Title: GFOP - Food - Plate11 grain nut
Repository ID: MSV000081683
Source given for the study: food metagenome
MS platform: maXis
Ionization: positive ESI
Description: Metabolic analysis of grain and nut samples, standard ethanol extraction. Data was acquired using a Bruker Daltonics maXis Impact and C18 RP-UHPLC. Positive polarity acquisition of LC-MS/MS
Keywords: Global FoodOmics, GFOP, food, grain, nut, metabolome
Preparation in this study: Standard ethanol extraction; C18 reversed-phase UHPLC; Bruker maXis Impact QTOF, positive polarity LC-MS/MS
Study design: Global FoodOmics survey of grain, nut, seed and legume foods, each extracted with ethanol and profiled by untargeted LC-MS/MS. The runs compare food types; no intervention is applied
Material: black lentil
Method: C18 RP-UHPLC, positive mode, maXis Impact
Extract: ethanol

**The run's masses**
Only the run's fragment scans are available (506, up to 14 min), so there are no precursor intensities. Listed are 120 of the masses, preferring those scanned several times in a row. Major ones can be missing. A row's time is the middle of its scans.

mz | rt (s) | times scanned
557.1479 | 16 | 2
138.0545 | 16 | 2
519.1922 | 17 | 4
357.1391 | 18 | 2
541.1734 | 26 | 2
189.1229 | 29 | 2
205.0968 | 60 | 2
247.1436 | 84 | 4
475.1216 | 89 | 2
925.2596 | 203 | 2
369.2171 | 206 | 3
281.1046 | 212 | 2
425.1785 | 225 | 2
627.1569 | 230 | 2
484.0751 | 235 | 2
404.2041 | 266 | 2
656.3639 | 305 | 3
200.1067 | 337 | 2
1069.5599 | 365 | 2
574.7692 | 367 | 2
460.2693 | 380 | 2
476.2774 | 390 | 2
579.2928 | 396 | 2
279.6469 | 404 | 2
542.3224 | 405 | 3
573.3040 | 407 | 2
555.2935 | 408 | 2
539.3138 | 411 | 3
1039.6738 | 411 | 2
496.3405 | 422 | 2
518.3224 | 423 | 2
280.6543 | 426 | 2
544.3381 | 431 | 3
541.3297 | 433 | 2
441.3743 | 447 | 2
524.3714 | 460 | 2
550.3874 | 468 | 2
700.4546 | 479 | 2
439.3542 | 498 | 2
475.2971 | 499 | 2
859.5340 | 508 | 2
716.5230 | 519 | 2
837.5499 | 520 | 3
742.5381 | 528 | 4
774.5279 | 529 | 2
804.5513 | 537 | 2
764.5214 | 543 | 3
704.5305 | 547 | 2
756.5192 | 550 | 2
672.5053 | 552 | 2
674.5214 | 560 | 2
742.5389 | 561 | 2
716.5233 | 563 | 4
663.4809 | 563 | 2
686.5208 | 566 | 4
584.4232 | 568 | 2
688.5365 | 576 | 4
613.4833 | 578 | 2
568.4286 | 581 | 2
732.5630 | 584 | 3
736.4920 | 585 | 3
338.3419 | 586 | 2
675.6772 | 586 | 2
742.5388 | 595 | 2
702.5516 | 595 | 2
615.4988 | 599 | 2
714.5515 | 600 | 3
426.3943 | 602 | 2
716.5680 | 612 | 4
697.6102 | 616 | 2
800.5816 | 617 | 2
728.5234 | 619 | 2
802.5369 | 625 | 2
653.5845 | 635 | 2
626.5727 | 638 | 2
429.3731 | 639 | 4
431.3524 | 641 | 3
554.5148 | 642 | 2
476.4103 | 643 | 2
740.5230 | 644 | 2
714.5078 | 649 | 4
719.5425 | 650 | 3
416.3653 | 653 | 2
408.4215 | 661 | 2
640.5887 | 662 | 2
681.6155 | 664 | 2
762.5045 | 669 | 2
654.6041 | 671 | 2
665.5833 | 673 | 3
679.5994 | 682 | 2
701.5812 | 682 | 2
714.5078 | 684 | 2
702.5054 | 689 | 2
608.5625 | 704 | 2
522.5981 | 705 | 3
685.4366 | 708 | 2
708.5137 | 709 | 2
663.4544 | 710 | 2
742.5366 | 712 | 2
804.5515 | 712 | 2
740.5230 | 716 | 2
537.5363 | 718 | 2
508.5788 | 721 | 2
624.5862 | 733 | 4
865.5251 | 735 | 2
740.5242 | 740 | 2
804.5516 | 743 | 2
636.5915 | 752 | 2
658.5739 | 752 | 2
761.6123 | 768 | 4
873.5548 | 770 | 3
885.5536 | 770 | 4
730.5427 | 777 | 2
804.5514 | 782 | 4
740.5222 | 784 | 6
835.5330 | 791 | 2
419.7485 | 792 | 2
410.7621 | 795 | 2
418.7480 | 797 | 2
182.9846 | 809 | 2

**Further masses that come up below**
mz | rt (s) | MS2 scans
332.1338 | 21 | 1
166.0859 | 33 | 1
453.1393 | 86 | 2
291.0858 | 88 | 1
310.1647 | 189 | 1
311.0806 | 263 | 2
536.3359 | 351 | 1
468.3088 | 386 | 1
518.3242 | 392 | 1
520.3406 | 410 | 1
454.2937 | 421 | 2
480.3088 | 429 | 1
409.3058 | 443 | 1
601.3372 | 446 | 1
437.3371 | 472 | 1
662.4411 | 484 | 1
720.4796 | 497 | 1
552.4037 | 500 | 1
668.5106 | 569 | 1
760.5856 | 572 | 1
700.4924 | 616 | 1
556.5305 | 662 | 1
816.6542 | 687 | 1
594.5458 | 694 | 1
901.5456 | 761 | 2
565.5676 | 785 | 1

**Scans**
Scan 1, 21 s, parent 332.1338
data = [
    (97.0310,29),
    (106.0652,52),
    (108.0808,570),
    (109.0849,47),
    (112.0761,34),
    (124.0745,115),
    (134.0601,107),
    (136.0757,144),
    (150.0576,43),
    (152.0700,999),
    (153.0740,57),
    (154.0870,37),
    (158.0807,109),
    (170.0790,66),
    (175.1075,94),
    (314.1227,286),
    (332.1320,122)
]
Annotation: [M+H]+ of C14H21NO8; a weak lead is Pyridoxine + O-Hex, Cc1ncc(COC2OC(CO)C(O)C(O)C2O)c(CO)c1O or something close to it. Likely class: Pyridines and derivatives.
Possible structures for C14H21NO8 [M+H]+ (probability): Pyridoxine + O-Hex, Cc1ncc(COC2OC(CO)C(O)C(O)C2O)c(CO)c1O, p=0.24; Cc1ncc(COCC2OC(O)C(O)C(O)C2O)c(CO)c1O, p=0.06; Cc1ncc(COC2(CO)OC(CO)C(O)C2O)c(CO)c1O, p=0.04; other, p=0.66
Peak formulas, by exact mass: 106.0652 = C7H8N+; 108.0808 = C7H10N+; 124.0745 = C7H10NO+; 134.0601 = C8H8NO+; 136.0757 = C8H10NO+; 152.0700 = C8H10NO2+; 158.0807 = C7H12NO3+; 314.1227 = C14H20NO7+ (loss of H2O); 332.1320 = precursor

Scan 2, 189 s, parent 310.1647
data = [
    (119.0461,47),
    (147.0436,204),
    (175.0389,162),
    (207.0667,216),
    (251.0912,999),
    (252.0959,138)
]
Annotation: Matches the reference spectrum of Sinapine. Formula C16H24NO5, ion [M]+, structure COc1cc(C=CC(=O)OCC[N+](C)(C)C)cc(OC)c1O. (Cinnamic acids and derivatives).
Peak formulas, by exact mass: 147.0436 = C9H7O2+ coumaroyl acylium; 251.0912 = C13H15O5+ (piece *CCOC(=O)C=Cc1cc(OC)c(O)c(OC)c1)

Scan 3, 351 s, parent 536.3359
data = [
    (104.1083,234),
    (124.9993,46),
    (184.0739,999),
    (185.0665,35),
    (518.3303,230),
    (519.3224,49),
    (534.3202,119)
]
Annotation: Probably PC 18:1, C26H50NO8P, as [M+H]+.
Peak formulas, by exact mass: 124.9993 = C2H6O4P+; 184.0739 = C5H15NO4P+

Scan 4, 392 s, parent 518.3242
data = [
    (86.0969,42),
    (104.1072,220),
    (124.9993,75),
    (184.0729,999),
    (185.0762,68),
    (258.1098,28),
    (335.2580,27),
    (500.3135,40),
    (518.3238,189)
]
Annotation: LPC 18:3, C26H48NO7P, [M+H]+; lysophosphatidylcholine by its class-specific fragments.
Peak formulas, by exact mass: 86.0969 = C5H12N+; 104.1072 = C5H14NO+; 124.9993 = C2H6O4P+; 184.0729 = C5H15NO4P+; 518.3238 = precursor

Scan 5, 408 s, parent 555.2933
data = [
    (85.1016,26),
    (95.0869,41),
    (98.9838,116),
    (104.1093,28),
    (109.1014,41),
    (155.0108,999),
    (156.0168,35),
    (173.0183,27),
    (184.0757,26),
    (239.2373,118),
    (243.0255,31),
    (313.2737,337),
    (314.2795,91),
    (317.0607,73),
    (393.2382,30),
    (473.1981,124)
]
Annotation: Probably LPI 16:0, C25H49O12P, as [M+H-H2O]+.
Peak formulas, by exact mass: 98.9838 = H4O4P+; 109.1014 = C8H13+; 155.0108 = C3H8O5P+; 239.2373 = C16H31O+; 313.2737 = C19H37O3+; 317.0607 = C9H18O10P+

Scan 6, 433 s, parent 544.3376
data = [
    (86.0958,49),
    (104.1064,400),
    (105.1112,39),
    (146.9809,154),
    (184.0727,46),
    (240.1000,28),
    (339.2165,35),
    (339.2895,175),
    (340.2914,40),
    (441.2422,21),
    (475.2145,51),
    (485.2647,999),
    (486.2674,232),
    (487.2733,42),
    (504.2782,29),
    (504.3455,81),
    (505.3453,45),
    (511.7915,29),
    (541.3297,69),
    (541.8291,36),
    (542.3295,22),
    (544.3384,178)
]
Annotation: Tentative: LPC 18:1 (C26H52NO7P, [M+Na]+). Class: lysophosphatidylcholine.
Peak formulas, by exact mass: 86.0958 = C5H12N+; 104.1064 = C5H14NO+; 146.9809 = C2H5NaO4P+; 339.2895 = C21H39O3+; 485.2647 = C23H43NaO7P+ (loss of C3H9N); 544.3384 = precursor

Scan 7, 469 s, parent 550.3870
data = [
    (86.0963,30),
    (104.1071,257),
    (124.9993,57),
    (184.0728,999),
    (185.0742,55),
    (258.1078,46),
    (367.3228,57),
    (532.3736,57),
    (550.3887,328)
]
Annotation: Fragments are those of a lysophosphatidylcholine. Mass fits LPC 20:1, C28H56NO7P, as [M+H]+. Double-bond position and branching are not determined.
Peak formulas, by exact mass: 104.1071 = C5H14NO+; 124.9993 = C2H6O4P+; 184.0728 = C5H15NO4P+; 532.3736 = C28H55NO6P+ (loss of H2O); 550.3887 = precursor

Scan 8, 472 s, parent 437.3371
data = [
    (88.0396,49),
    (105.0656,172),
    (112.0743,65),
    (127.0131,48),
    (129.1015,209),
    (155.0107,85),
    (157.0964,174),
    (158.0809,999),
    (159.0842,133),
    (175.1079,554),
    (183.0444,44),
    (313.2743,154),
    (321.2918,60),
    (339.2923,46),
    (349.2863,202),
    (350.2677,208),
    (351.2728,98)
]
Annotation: A weak lead: FA 18:2 amide of theanine, C25H44N2O4, [M+H]+.
Peak formulas, by exact mass: 88.0396 = C3H6NO2+; 105.0656 = C3H9N2O2+; 127.0131 = C4H3N2O3+; 129.1015 = C6H13N2O+; 157.0964 = C7H13N2O2+; 158.0809 = C7H12NO3+; 175.1079 = C7H15N2O3+; 183.0444 = C12H7O2+; 313.2743 = C19H37O3+; 349.2863 = C21H37N2O2+ (loss of C4H8O2); 350.2677 = C21H36NO3+ (loss of C4H9NO)

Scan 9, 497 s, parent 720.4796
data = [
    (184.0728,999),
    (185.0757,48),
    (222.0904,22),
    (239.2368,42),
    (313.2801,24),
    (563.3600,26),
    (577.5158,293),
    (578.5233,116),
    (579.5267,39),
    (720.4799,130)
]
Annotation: [M+H]+ of PS 31:1, C37H70NO10P.
Peak formulas, by exact mass: 184.0728 = C5H15NO4P+; 239.2368 = C16H31O+; 720.4799 = precursor

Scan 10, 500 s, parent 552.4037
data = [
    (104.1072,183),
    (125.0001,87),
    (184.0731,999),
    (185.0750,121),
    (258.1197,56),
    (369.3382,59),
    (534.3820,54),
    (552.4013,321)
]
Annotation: Level 3: LPC 20:0 | C28H58NO7P | [M+H]+.
Peak formulas, by exact mass: 104.1072 = C5H14NO+; 125.0001 = C2H6O4P+; 184.0731 = C5H15NO4P+; 552.4013 = precursor

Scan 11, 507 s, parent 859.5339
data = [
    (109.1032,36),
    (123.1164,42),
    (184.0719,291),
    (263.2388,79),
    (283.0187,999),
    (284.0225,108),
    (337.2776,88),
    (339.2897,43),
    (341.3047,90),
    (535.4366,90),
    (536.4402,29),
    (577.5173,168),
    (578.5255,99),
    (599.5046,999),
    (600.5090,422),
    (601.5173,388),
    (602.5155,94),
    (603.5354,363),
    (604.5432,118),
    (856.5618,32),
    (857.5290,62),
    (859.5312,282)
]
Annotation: Probably PI 34:1, C43H81O13P, as [M+Na]+. Another ion of the same compound would help confirm this.
Peak formulas, by exact mass: 123.1164 = C9H15+; 283.0187 = C6H13NaO9P+; 339.2897 = C21H39O3+; 341.3047 = C21H41O3+; 535.4366 = C33H59O5+; 599.5046 = C39H67O4+; 603.5354 = C39H71O4+; 604.5432 = C39H72O4+•

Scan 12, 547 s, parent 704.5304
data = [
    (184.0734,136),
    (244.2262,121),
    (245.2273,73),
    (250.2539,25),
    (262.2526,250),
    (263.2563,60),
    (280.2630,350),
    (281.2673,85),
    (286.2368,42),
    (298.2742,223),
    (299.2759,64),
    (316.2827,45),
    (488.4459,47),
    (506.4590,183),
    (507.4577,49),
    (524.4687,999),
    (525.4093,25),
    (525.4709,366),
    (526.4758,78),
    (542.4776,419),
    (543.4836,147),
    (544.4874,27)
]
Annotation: A weak lead: HexCer 32:1;O4, C38H73NO10, [M+H]+.
Peak formulas, by exact mass: 244.2262 = C14H30NO2+; 245.2273 = C18H29+; 262.2526 = C18H32N+; 280.2630 = C18H34NO+; 286.2368 = C16H32NO3+; 298.2742 = C18H36NO2+; 316.2827 = C18H38NO3+; 506.4590 = C32H60NO3+; 507.4577 = C36H59O+; 524.4687 = C32H62NO4+; 542.4776 = C32H64NO5+

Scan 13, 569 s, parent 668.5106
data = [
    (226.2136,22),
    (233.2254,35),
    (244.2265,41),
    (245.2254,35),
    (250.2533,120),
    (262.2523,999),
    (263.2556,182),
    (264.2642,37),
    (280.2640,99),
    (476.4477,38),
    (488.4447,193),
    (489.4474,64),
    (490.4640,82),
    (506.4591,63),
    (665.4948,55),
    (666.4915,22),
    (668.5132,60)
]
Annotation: A weak lead: HexCer 32:3;O2, C38H69NO8, [M+H]+.
Peak formulas, by exact mass: 244.2265 = C14H30NO2+; 250.2533 = C17H32N+; 262.2523 = C18H32N+; 280.2640 = C18H34NO+; 488.4447 = C32H58NO2+; 490.4640 = C32H60NO2+; 506.4591 = C32H60NO3+; 668.5132 = precursor

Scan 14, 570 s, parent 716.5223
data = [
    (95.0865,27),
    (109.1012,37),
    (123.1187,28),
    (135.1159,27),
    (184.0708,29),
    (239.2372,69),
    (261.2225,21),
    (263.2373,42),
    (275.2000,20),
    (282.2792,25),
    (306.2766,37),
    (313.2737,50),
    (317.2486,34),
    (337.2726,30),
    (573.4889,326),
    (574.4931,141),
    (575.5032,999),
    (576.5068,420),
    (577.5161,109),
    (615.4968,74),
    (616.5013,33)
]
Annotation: PE 34:2, C39H74NO8P, [M+H]+; phosphatidylethanolamine by its class-specific fragments.
Peak formulas, by exact mass: 239.2372 = C16H31O+; 263.2373 = C18H31O+; 313.2737 = C19H37O3+; 573.4889 = C37H65O4+; 575.5032 = C37H67O4+; 577.5161 = C37H69O4+; 615.4968 = C39H67O5+

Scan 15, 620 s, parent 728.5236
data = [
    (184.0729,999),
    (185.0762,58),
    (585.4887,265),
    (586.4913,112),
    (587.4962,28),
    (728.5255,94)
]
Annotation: Fragments are those of a phosphatidylcholine. Mass fits PC 32:3, C40H74NO8P, as [M+H]+.
Peak formulas, by exact mass: 184.0729 = C5H15NO4P+; 585.4887 = C38H65O4+; 728.5255 = precursor

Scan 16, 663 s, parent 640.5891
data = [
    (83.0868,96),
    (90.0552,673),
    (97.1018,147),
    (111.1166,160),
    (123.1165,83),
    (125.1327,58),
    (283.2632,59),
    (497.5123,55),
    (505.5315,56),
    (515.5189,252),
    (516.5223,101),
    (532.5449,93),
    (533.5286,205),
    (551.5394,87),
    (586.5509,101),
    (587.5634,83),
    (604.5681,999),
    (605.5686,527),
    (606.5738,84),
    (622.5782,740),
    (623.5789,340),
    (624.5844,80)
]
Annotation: A weak lead: FA 36:0;O2 amide of beta-alanine, C39H77NO5, [M+H]+.
Peak formulas, by exact mass: 90.0552 = C3H8NO2+; 97.1018 = C7H13+; 111.1166 = C8H15+; 123.1165 = C9H15+; 125.1327 = C9H17+; 283.2632 = C18H35O2+; 505.5315 = C35H69O+; 515.5189 = C36H67O+; 532.5449 = C36H70NO+; 533.5286 = C36H69O2+; 551.5394 = C36H71O3+ (loss of C3H7NO2); 604.5681 = C39H74NO3+ (loss of 2 H2O); 622.5782 = C39H76NO4+ (loss of H2O)

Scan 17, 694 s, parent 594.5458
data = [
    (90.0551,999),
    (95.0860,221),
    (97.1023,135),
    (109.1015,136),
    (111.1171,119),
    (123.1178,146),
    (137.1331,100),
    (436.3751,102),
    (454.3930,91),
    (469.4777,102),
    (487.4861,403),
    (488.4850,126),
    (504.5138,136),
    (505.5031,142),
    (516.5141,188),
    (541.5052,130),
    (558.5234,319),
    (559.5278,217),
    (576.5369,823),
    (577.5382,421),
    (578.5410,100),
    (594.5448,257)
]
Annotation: A weak lead: FA 34:1;O amide of beta-alanine, C37H71NO4, [M+H]+.
Peak formulas, by exact mass: 90.0551 = C3H8NO2+; 95.0860 = C7H11+; 109.1015 = C8H13+; 111.1171 = C8H15+; 137.1331 = C10H17+; 436.3751 = C27H50NO3+; 469.4777 = C34H61+; 487.4861 = C34H63O+; 488.4850 = C33H62NO+; 504.5138 = C34H66NO+ (loss of C3H6O3); 516.5141 = C35H66NO+ (loss of C2H6O3); 558.5234 = C37H68NO2+ (loss of 2 H2O); 559.5278 = C37H69NO2+•; 576.5369 = C37H70NO3+ (loss of H2O); 594.5448 = precursor

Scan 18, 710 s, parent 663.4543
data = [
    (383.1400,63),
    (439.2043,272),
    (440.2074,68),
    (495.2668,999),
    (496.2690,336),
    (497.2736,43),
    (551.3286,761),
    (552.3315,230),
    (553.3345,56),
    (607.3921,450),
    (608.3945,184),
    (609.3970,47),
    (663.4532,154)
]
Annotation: Neutral formula C42H63O4P ([M+H]+); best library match Tris(2,4-di-tert-butylphenyl)phosphate, SMILES CC(C)(C)c1ccc(OP(=O)(Oc2ccc(C(C)(C)C)cc2C(C)(C)C)Oc2ccc(C(C)(C)C)cc2C(C)(C)C)c(C(C)(C)C)c1. Class: Organic acids and derivatives > Organic phosphoric acids and derivatives.
Peak formulas, by exact mass: 383.1400 = C22H24O4P+; 439.2043 = C26H32O4P+; 495.2668 = C30H40O4P+; 551.3286 = C34H48O4P+; 607.3921 = C38H56O4P+ (loss of C4H8); 663.4532 = precursor

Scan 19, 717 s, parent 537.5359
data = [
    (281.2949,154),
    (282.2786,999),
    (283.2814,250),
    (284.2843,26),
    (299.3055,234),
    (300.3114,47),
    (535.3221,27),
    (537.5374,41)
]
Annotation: [M+H]+ of C34H68N2O2; a weak lead is N-[2-(hexadecanoylamino)ethyl]hexadecanamide, CCCCCCCCCCCCCCCC(=O)NCCNC(=O)CCCCCCCCCCCCCCC or something close to it. Likely class: Fatty Acyls.
Peak formulas, by exact mass: 281.2949 = C18H37N2+; 282.2786 = C18H36NO+; 299.3055 = C18H39N2O+; 537.5374 = precursor

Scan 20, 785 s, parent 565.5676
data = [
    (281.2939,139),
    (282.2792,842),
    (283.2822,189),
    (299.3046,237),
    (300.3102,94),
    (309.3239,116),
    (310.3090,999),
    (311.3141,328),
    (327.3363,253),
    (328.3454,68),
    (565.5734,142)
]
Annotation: [M+H]+ of C36H72N2O2; probably N-[2-(hexadecanoylamino)ethyl]octadecanamide, CCCCCCCCCCCCCCCCCC(=O)NCCNC(=O)CCCCCCCCCCCCCCC or a near isomer. Likely class: Fatty Acyls.
Peak formulas, by exact mass: 281.2939 = C18H37N2+; 282.2792 = C18H36NO+; 299.3046 = C18H39N2O+; 310.3090 = C20H40NO+; 327.3363 = C20H43N2O+

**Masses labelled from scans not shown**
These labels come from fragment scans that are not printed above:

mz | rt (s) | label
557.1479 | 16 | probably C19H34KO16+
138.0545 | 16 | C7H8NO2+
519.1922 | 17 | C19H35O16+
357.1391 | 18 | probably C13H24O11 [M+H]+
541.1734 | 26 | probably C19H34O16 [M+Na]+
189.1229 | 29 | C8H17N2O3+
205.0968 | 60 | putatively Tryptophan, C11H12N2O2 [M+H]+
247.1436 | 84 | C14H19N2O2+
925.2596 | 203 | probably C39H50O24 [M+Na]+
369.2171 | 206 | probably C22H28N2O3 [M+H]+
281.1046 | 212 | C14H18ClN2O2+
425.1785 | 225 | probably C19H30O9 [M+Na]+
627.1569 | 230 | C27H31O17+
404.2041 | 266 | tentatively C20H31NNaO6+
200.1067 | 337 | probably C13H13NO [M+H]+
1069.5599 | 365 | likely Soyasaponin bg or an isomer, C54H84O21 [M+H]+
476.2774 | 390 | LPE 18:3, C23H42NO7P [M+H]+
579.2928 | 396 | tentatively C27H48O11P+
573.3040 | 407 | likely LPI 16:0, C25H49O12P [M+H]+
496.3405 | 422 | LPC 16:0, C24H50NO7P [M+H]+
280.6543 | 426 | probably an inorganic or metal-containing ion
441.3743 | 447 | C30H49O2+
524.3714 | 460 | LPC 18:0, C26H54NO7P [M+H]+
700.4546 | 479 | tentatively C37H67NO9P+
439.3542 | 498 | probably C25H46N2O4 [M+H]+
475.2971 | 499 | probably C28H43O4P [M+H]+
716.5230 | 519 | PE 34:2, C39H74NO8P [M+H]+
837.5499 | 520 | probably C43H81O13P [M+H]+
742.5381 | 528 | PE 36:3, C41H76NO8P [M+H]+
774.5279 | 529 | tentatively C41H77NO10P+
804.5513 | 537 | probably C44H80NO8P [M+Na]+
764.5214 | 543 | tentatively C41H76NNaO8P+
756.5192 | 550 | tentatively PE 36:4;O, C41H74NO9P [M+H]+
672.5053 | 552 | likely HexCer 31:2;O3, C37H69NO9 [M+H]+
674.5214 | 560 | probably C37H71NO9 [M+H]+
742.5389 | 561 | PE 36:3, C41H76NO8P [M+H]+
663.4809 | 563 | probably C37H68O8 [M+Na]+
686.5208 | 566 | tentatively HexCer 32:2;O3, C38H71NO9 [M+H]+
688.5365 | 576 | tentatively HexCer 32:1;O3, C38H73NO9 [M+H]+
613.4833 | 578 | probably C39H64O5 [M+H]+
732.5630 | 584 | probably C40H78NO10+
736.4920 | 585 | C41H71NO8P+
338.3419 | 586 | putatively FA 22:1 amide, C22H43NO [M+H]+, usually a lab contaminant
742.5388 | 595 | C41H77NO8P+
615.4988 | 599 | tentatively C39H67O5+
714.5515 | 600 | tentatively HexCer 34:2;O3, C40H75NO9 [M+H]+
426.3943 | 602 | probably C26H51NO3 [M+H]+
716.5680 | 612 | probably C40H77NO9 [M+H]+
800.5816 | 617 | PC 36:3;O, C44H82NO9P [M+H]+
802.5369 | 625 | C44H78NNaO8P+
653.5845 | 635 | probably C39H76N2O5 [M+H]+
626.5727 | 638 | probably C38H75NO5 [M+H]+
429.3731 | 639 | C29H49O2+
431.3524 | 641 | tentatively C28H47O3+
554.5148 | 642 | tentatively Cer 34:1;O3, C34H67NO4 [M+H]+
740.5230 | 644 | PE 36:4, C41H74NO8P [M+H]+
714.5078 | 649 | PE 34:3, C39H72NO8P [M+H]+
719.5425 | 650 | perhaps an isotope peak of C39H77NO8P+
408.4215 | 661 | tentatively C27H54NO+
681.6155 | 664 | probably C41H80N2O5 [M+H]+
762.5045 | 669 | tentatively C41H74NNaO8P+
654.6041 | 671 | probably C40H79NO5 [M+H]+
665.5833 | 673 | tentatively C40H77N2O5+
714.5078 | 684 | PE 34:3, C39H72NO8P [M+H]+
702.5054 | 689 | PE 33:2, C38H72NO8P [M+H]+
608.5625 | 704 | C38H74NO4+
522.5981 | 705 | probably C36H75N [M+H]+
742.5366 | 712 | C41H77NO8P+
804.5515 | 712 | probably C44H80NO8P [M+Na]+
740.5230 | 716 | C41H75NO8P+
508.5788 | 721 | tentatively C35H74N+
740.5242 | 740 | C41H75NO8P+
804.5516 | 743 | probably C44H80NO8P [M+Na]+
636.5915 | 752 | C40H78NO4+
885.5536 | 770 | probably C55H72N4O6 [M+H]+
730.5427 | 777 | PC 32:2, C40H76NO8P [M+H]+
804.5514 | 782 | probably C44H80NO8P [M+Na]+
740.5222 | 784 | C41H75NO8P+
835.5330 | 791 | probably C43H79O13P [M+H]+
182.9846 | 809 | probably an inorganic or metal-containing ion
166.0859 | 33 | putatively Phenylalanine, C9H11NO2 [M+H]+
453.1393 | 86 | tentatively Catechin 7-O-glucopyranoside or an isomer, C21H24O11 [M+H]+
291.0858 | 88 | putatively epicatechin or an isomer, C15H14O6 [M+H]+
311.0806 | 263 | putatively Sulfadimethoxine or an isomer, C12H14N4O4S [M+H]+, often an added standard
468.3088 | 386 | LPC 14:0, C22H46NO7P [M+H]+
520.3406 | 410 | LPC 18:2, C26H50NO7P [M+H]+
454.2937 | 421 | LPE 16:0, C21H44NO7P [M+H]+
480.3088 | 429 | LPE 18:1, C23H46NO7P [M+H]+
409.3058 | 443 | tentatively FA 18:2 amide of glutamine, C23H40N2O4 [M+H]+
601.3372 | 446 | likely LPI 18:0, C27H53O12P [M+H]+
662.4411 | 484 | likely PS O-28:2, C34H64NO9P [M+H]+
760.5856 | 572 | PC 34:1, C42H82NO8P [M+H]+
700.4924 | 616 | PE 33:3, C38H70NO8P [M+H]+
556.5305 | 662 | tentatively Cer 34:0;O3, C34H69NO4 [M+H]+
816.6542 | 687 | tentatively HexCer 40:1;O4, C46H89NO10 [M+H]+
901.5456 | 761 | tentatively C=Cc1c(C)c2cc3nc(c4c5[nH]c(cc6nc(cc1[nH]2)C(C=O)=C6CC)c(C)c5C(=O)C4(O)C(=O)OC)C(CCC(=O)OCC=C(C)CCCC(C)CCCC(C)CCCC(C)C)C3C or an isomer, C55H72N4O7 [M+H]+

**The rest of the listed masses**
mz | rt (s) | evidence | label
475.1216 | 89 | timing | probably [M+Na]+ of the molecule that gives 453.1393 (tentatively Catechin 7-O-glucopyranoside or an isomer)
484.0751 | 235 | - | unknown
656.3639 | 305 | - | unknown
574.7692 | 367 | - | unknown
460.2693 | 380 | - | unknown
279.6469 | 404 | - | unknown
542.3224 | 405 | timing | probably [M+Na]+ of the molecule that gives 520.3406 (LPC 18:2)
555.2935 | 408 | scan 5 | likely LPI 16:0, C25H49O12P [M+H-H2O]+
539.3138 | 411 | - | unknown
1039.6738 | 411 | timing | probably [2M+H]+ of the molecule that gives 520.3406 (LPC 18:2)
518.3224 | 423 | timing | probably [M+Na]+ of the molecule that gives 496.3405 (LPC 16:0)
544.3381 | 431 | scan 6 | tentatively LPC 18:1 or an isomer, C26H52NO7P [M+Na]+
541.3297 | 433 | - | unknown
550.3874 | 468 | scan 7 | LPC 20:1, C28H56NO7P [M+H]+
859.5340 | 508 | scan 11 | likely PI 34:1, C43H81O13P [M+Na]+
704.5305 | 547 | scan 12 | tentatively HexCer 32:1;O4, C38H73NO10 [M+H]+
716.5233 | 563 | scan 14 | PE 34:2, C39H74NO8P [M+H]+
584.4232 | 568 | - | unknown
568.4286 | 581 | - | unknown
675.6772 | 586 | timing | probably [2M+H]+ of the molecule that gives 338.3419 (putatively FA 22:1 amide), usually a lab contaminant
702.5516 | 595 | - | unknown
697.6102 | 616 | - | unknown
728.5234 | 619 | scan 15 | PC 32:3, C40H74NO8P [M+H]+
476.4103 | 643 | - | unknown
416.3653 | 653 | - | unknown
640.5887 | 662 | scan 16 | tentatively FA 36:0;O2 amide of beta-alanine, C39H77NO5 [M+H]+
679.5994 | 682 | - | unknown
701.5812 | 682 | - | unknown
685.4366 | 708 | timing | probably [M+Na]+ of the molecule that gives 663.4544 (putatively Tris(2,4-di-tert-butylphenyl)phosphate), usually a lab contaminant
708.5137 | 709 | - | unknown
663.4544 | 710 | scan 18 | putatively Tris(2,4-di-tert-butylphenyl)phosphate, C42H63O4P [M+H]+, usually a lab contaminant
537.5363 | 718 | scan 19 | tentatively N-[2-(hexadecanoylamino)ethyl]hexadecanamide or an isomer, C34H68N2O2 [M+H]+, usually a lab contaminant
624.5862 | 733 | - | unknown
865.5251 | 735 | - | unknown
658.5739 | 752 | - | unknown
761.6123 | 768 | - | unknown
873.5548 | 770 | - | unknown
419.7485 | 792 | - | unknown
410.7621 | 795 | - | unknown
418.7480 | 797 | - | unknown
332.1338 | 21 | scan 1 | tentatively Pyridoxine + O-Hex or an isomer, C14H21NO8 [M+H]+
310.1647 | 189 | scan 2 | putatively Sinapine, C16H24NO5 [M]+
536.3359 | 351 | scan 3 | likely PC 18:1, C26H50NO8P [M+H]+
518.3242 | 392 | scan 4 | LPC 18:3, C26H48NO7P [M+H]+
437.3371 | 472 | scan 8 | tentatively FA 18:2 amide of theanine, C25H44N2O4 [M+H]+
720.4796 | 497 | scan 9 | PS 31:1, C37H70NO10P [M+H]+
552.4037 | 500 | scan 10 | LPC 20:0, C28H58NO7P [M+H]+
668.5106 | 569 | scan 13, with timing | tentatively HexCer 32:3;O2, C38H69NO8 [M+H]+, though it may just be [M+H-H2O]+ of the molecule that gives 686.5208 (tentatively HexCer 32:2;O3)
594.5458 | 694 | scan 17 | tentatively FA 34:1;O amide of beta-alanine, C37H71NO4 [M+H]+
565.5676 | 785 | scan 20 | likely N-[2-(hexadecanoylamino)ethyl]octadecanamide or an isomer, C36H72N2O2 [M+H]+, usually a lab contaminant

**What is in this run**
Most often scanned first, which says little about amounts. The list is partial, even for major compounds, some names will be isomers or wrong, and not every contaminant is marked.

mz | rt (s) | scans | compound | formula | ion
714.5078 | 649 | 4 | PE 34:3 | C39H72NO8P | [M+H]+
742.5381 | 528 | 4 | PE 36:3 | C41H76NO8P | [M+H]+
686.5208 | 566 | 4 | tentatively HexCer 32:2;O3 | C38H71NO9 | [M+H]+
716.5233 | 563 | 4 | PE 34:2 | C39H74NO8P | [M+H]+
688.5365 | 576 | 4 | tentatively HexCer 32:1;O3 | C38H73NO9 | [M+H]+
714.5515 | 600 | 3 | tentatively HexCer 34:2;O3 | C40H75NO9 | [M+H]+
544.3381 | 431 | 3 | tentatively LPC 18:1 or an isomer | C26H52NO7P | [M+Na]+
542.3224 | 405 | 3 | LPC 18:2 | C26H50NO7P | probably [M+Na]+
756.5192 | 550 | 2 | tentatively PE 36:4;O | C41H74NO9P | [M+H]+
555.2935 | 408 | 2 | likely LPI 16:0 | C25H49O12P | [M+H-H2O]+
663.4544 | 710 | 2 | putatively Tris(2,4-di-tert-butylphenyl)phosphate, usually a lab contaminant | C42H63O4P | [M+H]+
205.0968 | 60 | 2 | putatively Tryptophan | C11H12N2O2 | [M+H]+
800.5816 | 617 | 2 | PC 36:3;O | C44H82NO9P | [M+H]+
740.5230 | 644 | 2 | PE 36:4 | C41H74NO8P | [M+H]+
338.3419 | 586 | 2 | putatively FA 22:1 amide, usually a lab contaminant | C22H43NO | [M+H]+
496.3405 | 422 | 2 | LPC 16:0 | C24H50NO7P | [M+H]+
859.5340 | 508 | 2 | likely PI 34:1 | C43H81O13P | [M+Na]+
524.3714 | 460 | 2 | LPC 18:0 | C26H54NO7P | [M+H]+
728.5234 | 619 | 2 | PC 32:3 | C40H74NO8P | [M+H]+
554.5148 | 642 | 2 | tentatively Cer 34:1;O3 | C34H67NO4 | [M+H]+
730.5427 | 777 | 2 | PC 32:2 | C40H76NO8P | [M+H]+
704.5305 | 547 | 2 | tentatively HexCer 32:1;O4 | C38H73NO10 | [M+H]+
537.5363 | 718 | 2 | tentatively N-[2-(hexadecanoylamino)ethyl]hexadecanamide or an isomer, usually a lab contaminant | C34H68N2O2 | [M+H]+
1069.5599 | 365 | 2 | likely Soyasaponin bg or an isomer | C54H84O21 | [M+H]+
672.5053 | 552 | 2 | likely HexCer 31:2;O3 | C37H69NO9 | [M+H]+
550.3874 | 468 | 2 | LPC 20:1 | C28H56NO7P | [M+H]+
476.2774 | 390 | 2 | LPE 18:3 | C23H42NO7P | [M+H]+
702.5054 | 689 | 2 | PE 33:2 | C38H72NO8P | [M+H]+
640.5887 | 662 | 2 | tentatively FA 36:0;O2 amide of beta-alanine | C39H77NO5 | [M+H]+
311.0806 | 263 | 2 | putatively Sulfadimethoxine or an isomer, often an added standard | C12H14N4O4S | [M+H]+
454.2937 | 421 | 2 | LPE 16:0 | C21H44NO7P | [M+H]+
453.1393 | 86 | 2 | tentatively Catechin 7-O-glucopyranoside or an isomer | C21H24O11 | [M+H]+
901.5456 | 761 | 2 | tentatively C=Cc1c(C)c2cc3nc(c4c5[nH]c(cc6nc(cc1[nH]2)C(C=O)=C6CC)c(C)c5C(=O)C4(O)C(=O)OC)C(CCC(=O)OCC=C(C)CCCC(C)CCCC(C)CCCC(C)C)C3C or an isomer | C55H72N4O7 | [M+H]+
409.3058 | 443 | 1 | tentatively FA 18:2 amide of glutamine | C23H40N2O4 | [M+H]+
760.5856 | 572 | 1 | PC 34:1 | C42H82NO8P | [M+H]+
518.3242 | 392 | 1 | LPC 18:3 | C26H48NO7P | [M+H]+
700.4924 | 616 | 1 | PE 33:3 | C38H70NO8P | [M+H]+
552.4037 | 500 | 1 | LPC 20:0 | C28H58NO7P | [M+H]+
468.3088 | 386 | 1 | LPC 14:0 | C22H46NO7P | [M+H]+
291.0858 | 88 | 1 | putatively epicatechin or an isomer | C15H14O6 | [M+H]+
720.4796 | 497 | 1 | PS 31:1 | C37H70NO10P | [M+H]+
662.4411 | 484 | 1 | likely PS O-28:2 | C34H64NO9P | [M+H]+
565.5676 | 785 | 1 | likely N-[2-(hexadecanoylamino)ethyl]octadecanamide or an isomer, usually a lab contaminant | C36H72N2O2 | [M+H]+
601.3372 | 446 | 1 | likely LPI 18:0 | C27H53O12P | [M+H]+
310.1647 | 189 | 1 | putatively Sinapine | C16H24NO5 | [M]+
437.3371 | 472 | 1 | tentatively FA 18:2 amide of theanine | C25H44N2O4 | [M+H]+
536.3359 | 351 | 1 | likely PC 18:1 | C26H50NO8P | [M+H]+
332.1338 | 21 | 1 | tentatively Pyridoxine + O-Hex or an isomer | C14H21NO8 | [M+H]+
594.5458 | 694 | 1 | tentatively FA 34:1;O amide of beta-alanine | C37H71NO4 | [M+H]+
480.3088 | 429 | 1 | LPE 18:1 | C23H46NO7P | [M+H]+
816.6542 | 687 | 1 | tentatively HexCer 40:1;O4 | C46H89NO10 | [M+H]+
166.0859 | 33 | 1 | putatively Phenylalanine | C9H11NO2 | [M+H]+
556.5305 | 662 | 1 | tentatively Cer 34:0;O3 | C34H69NO4 | [M+H]+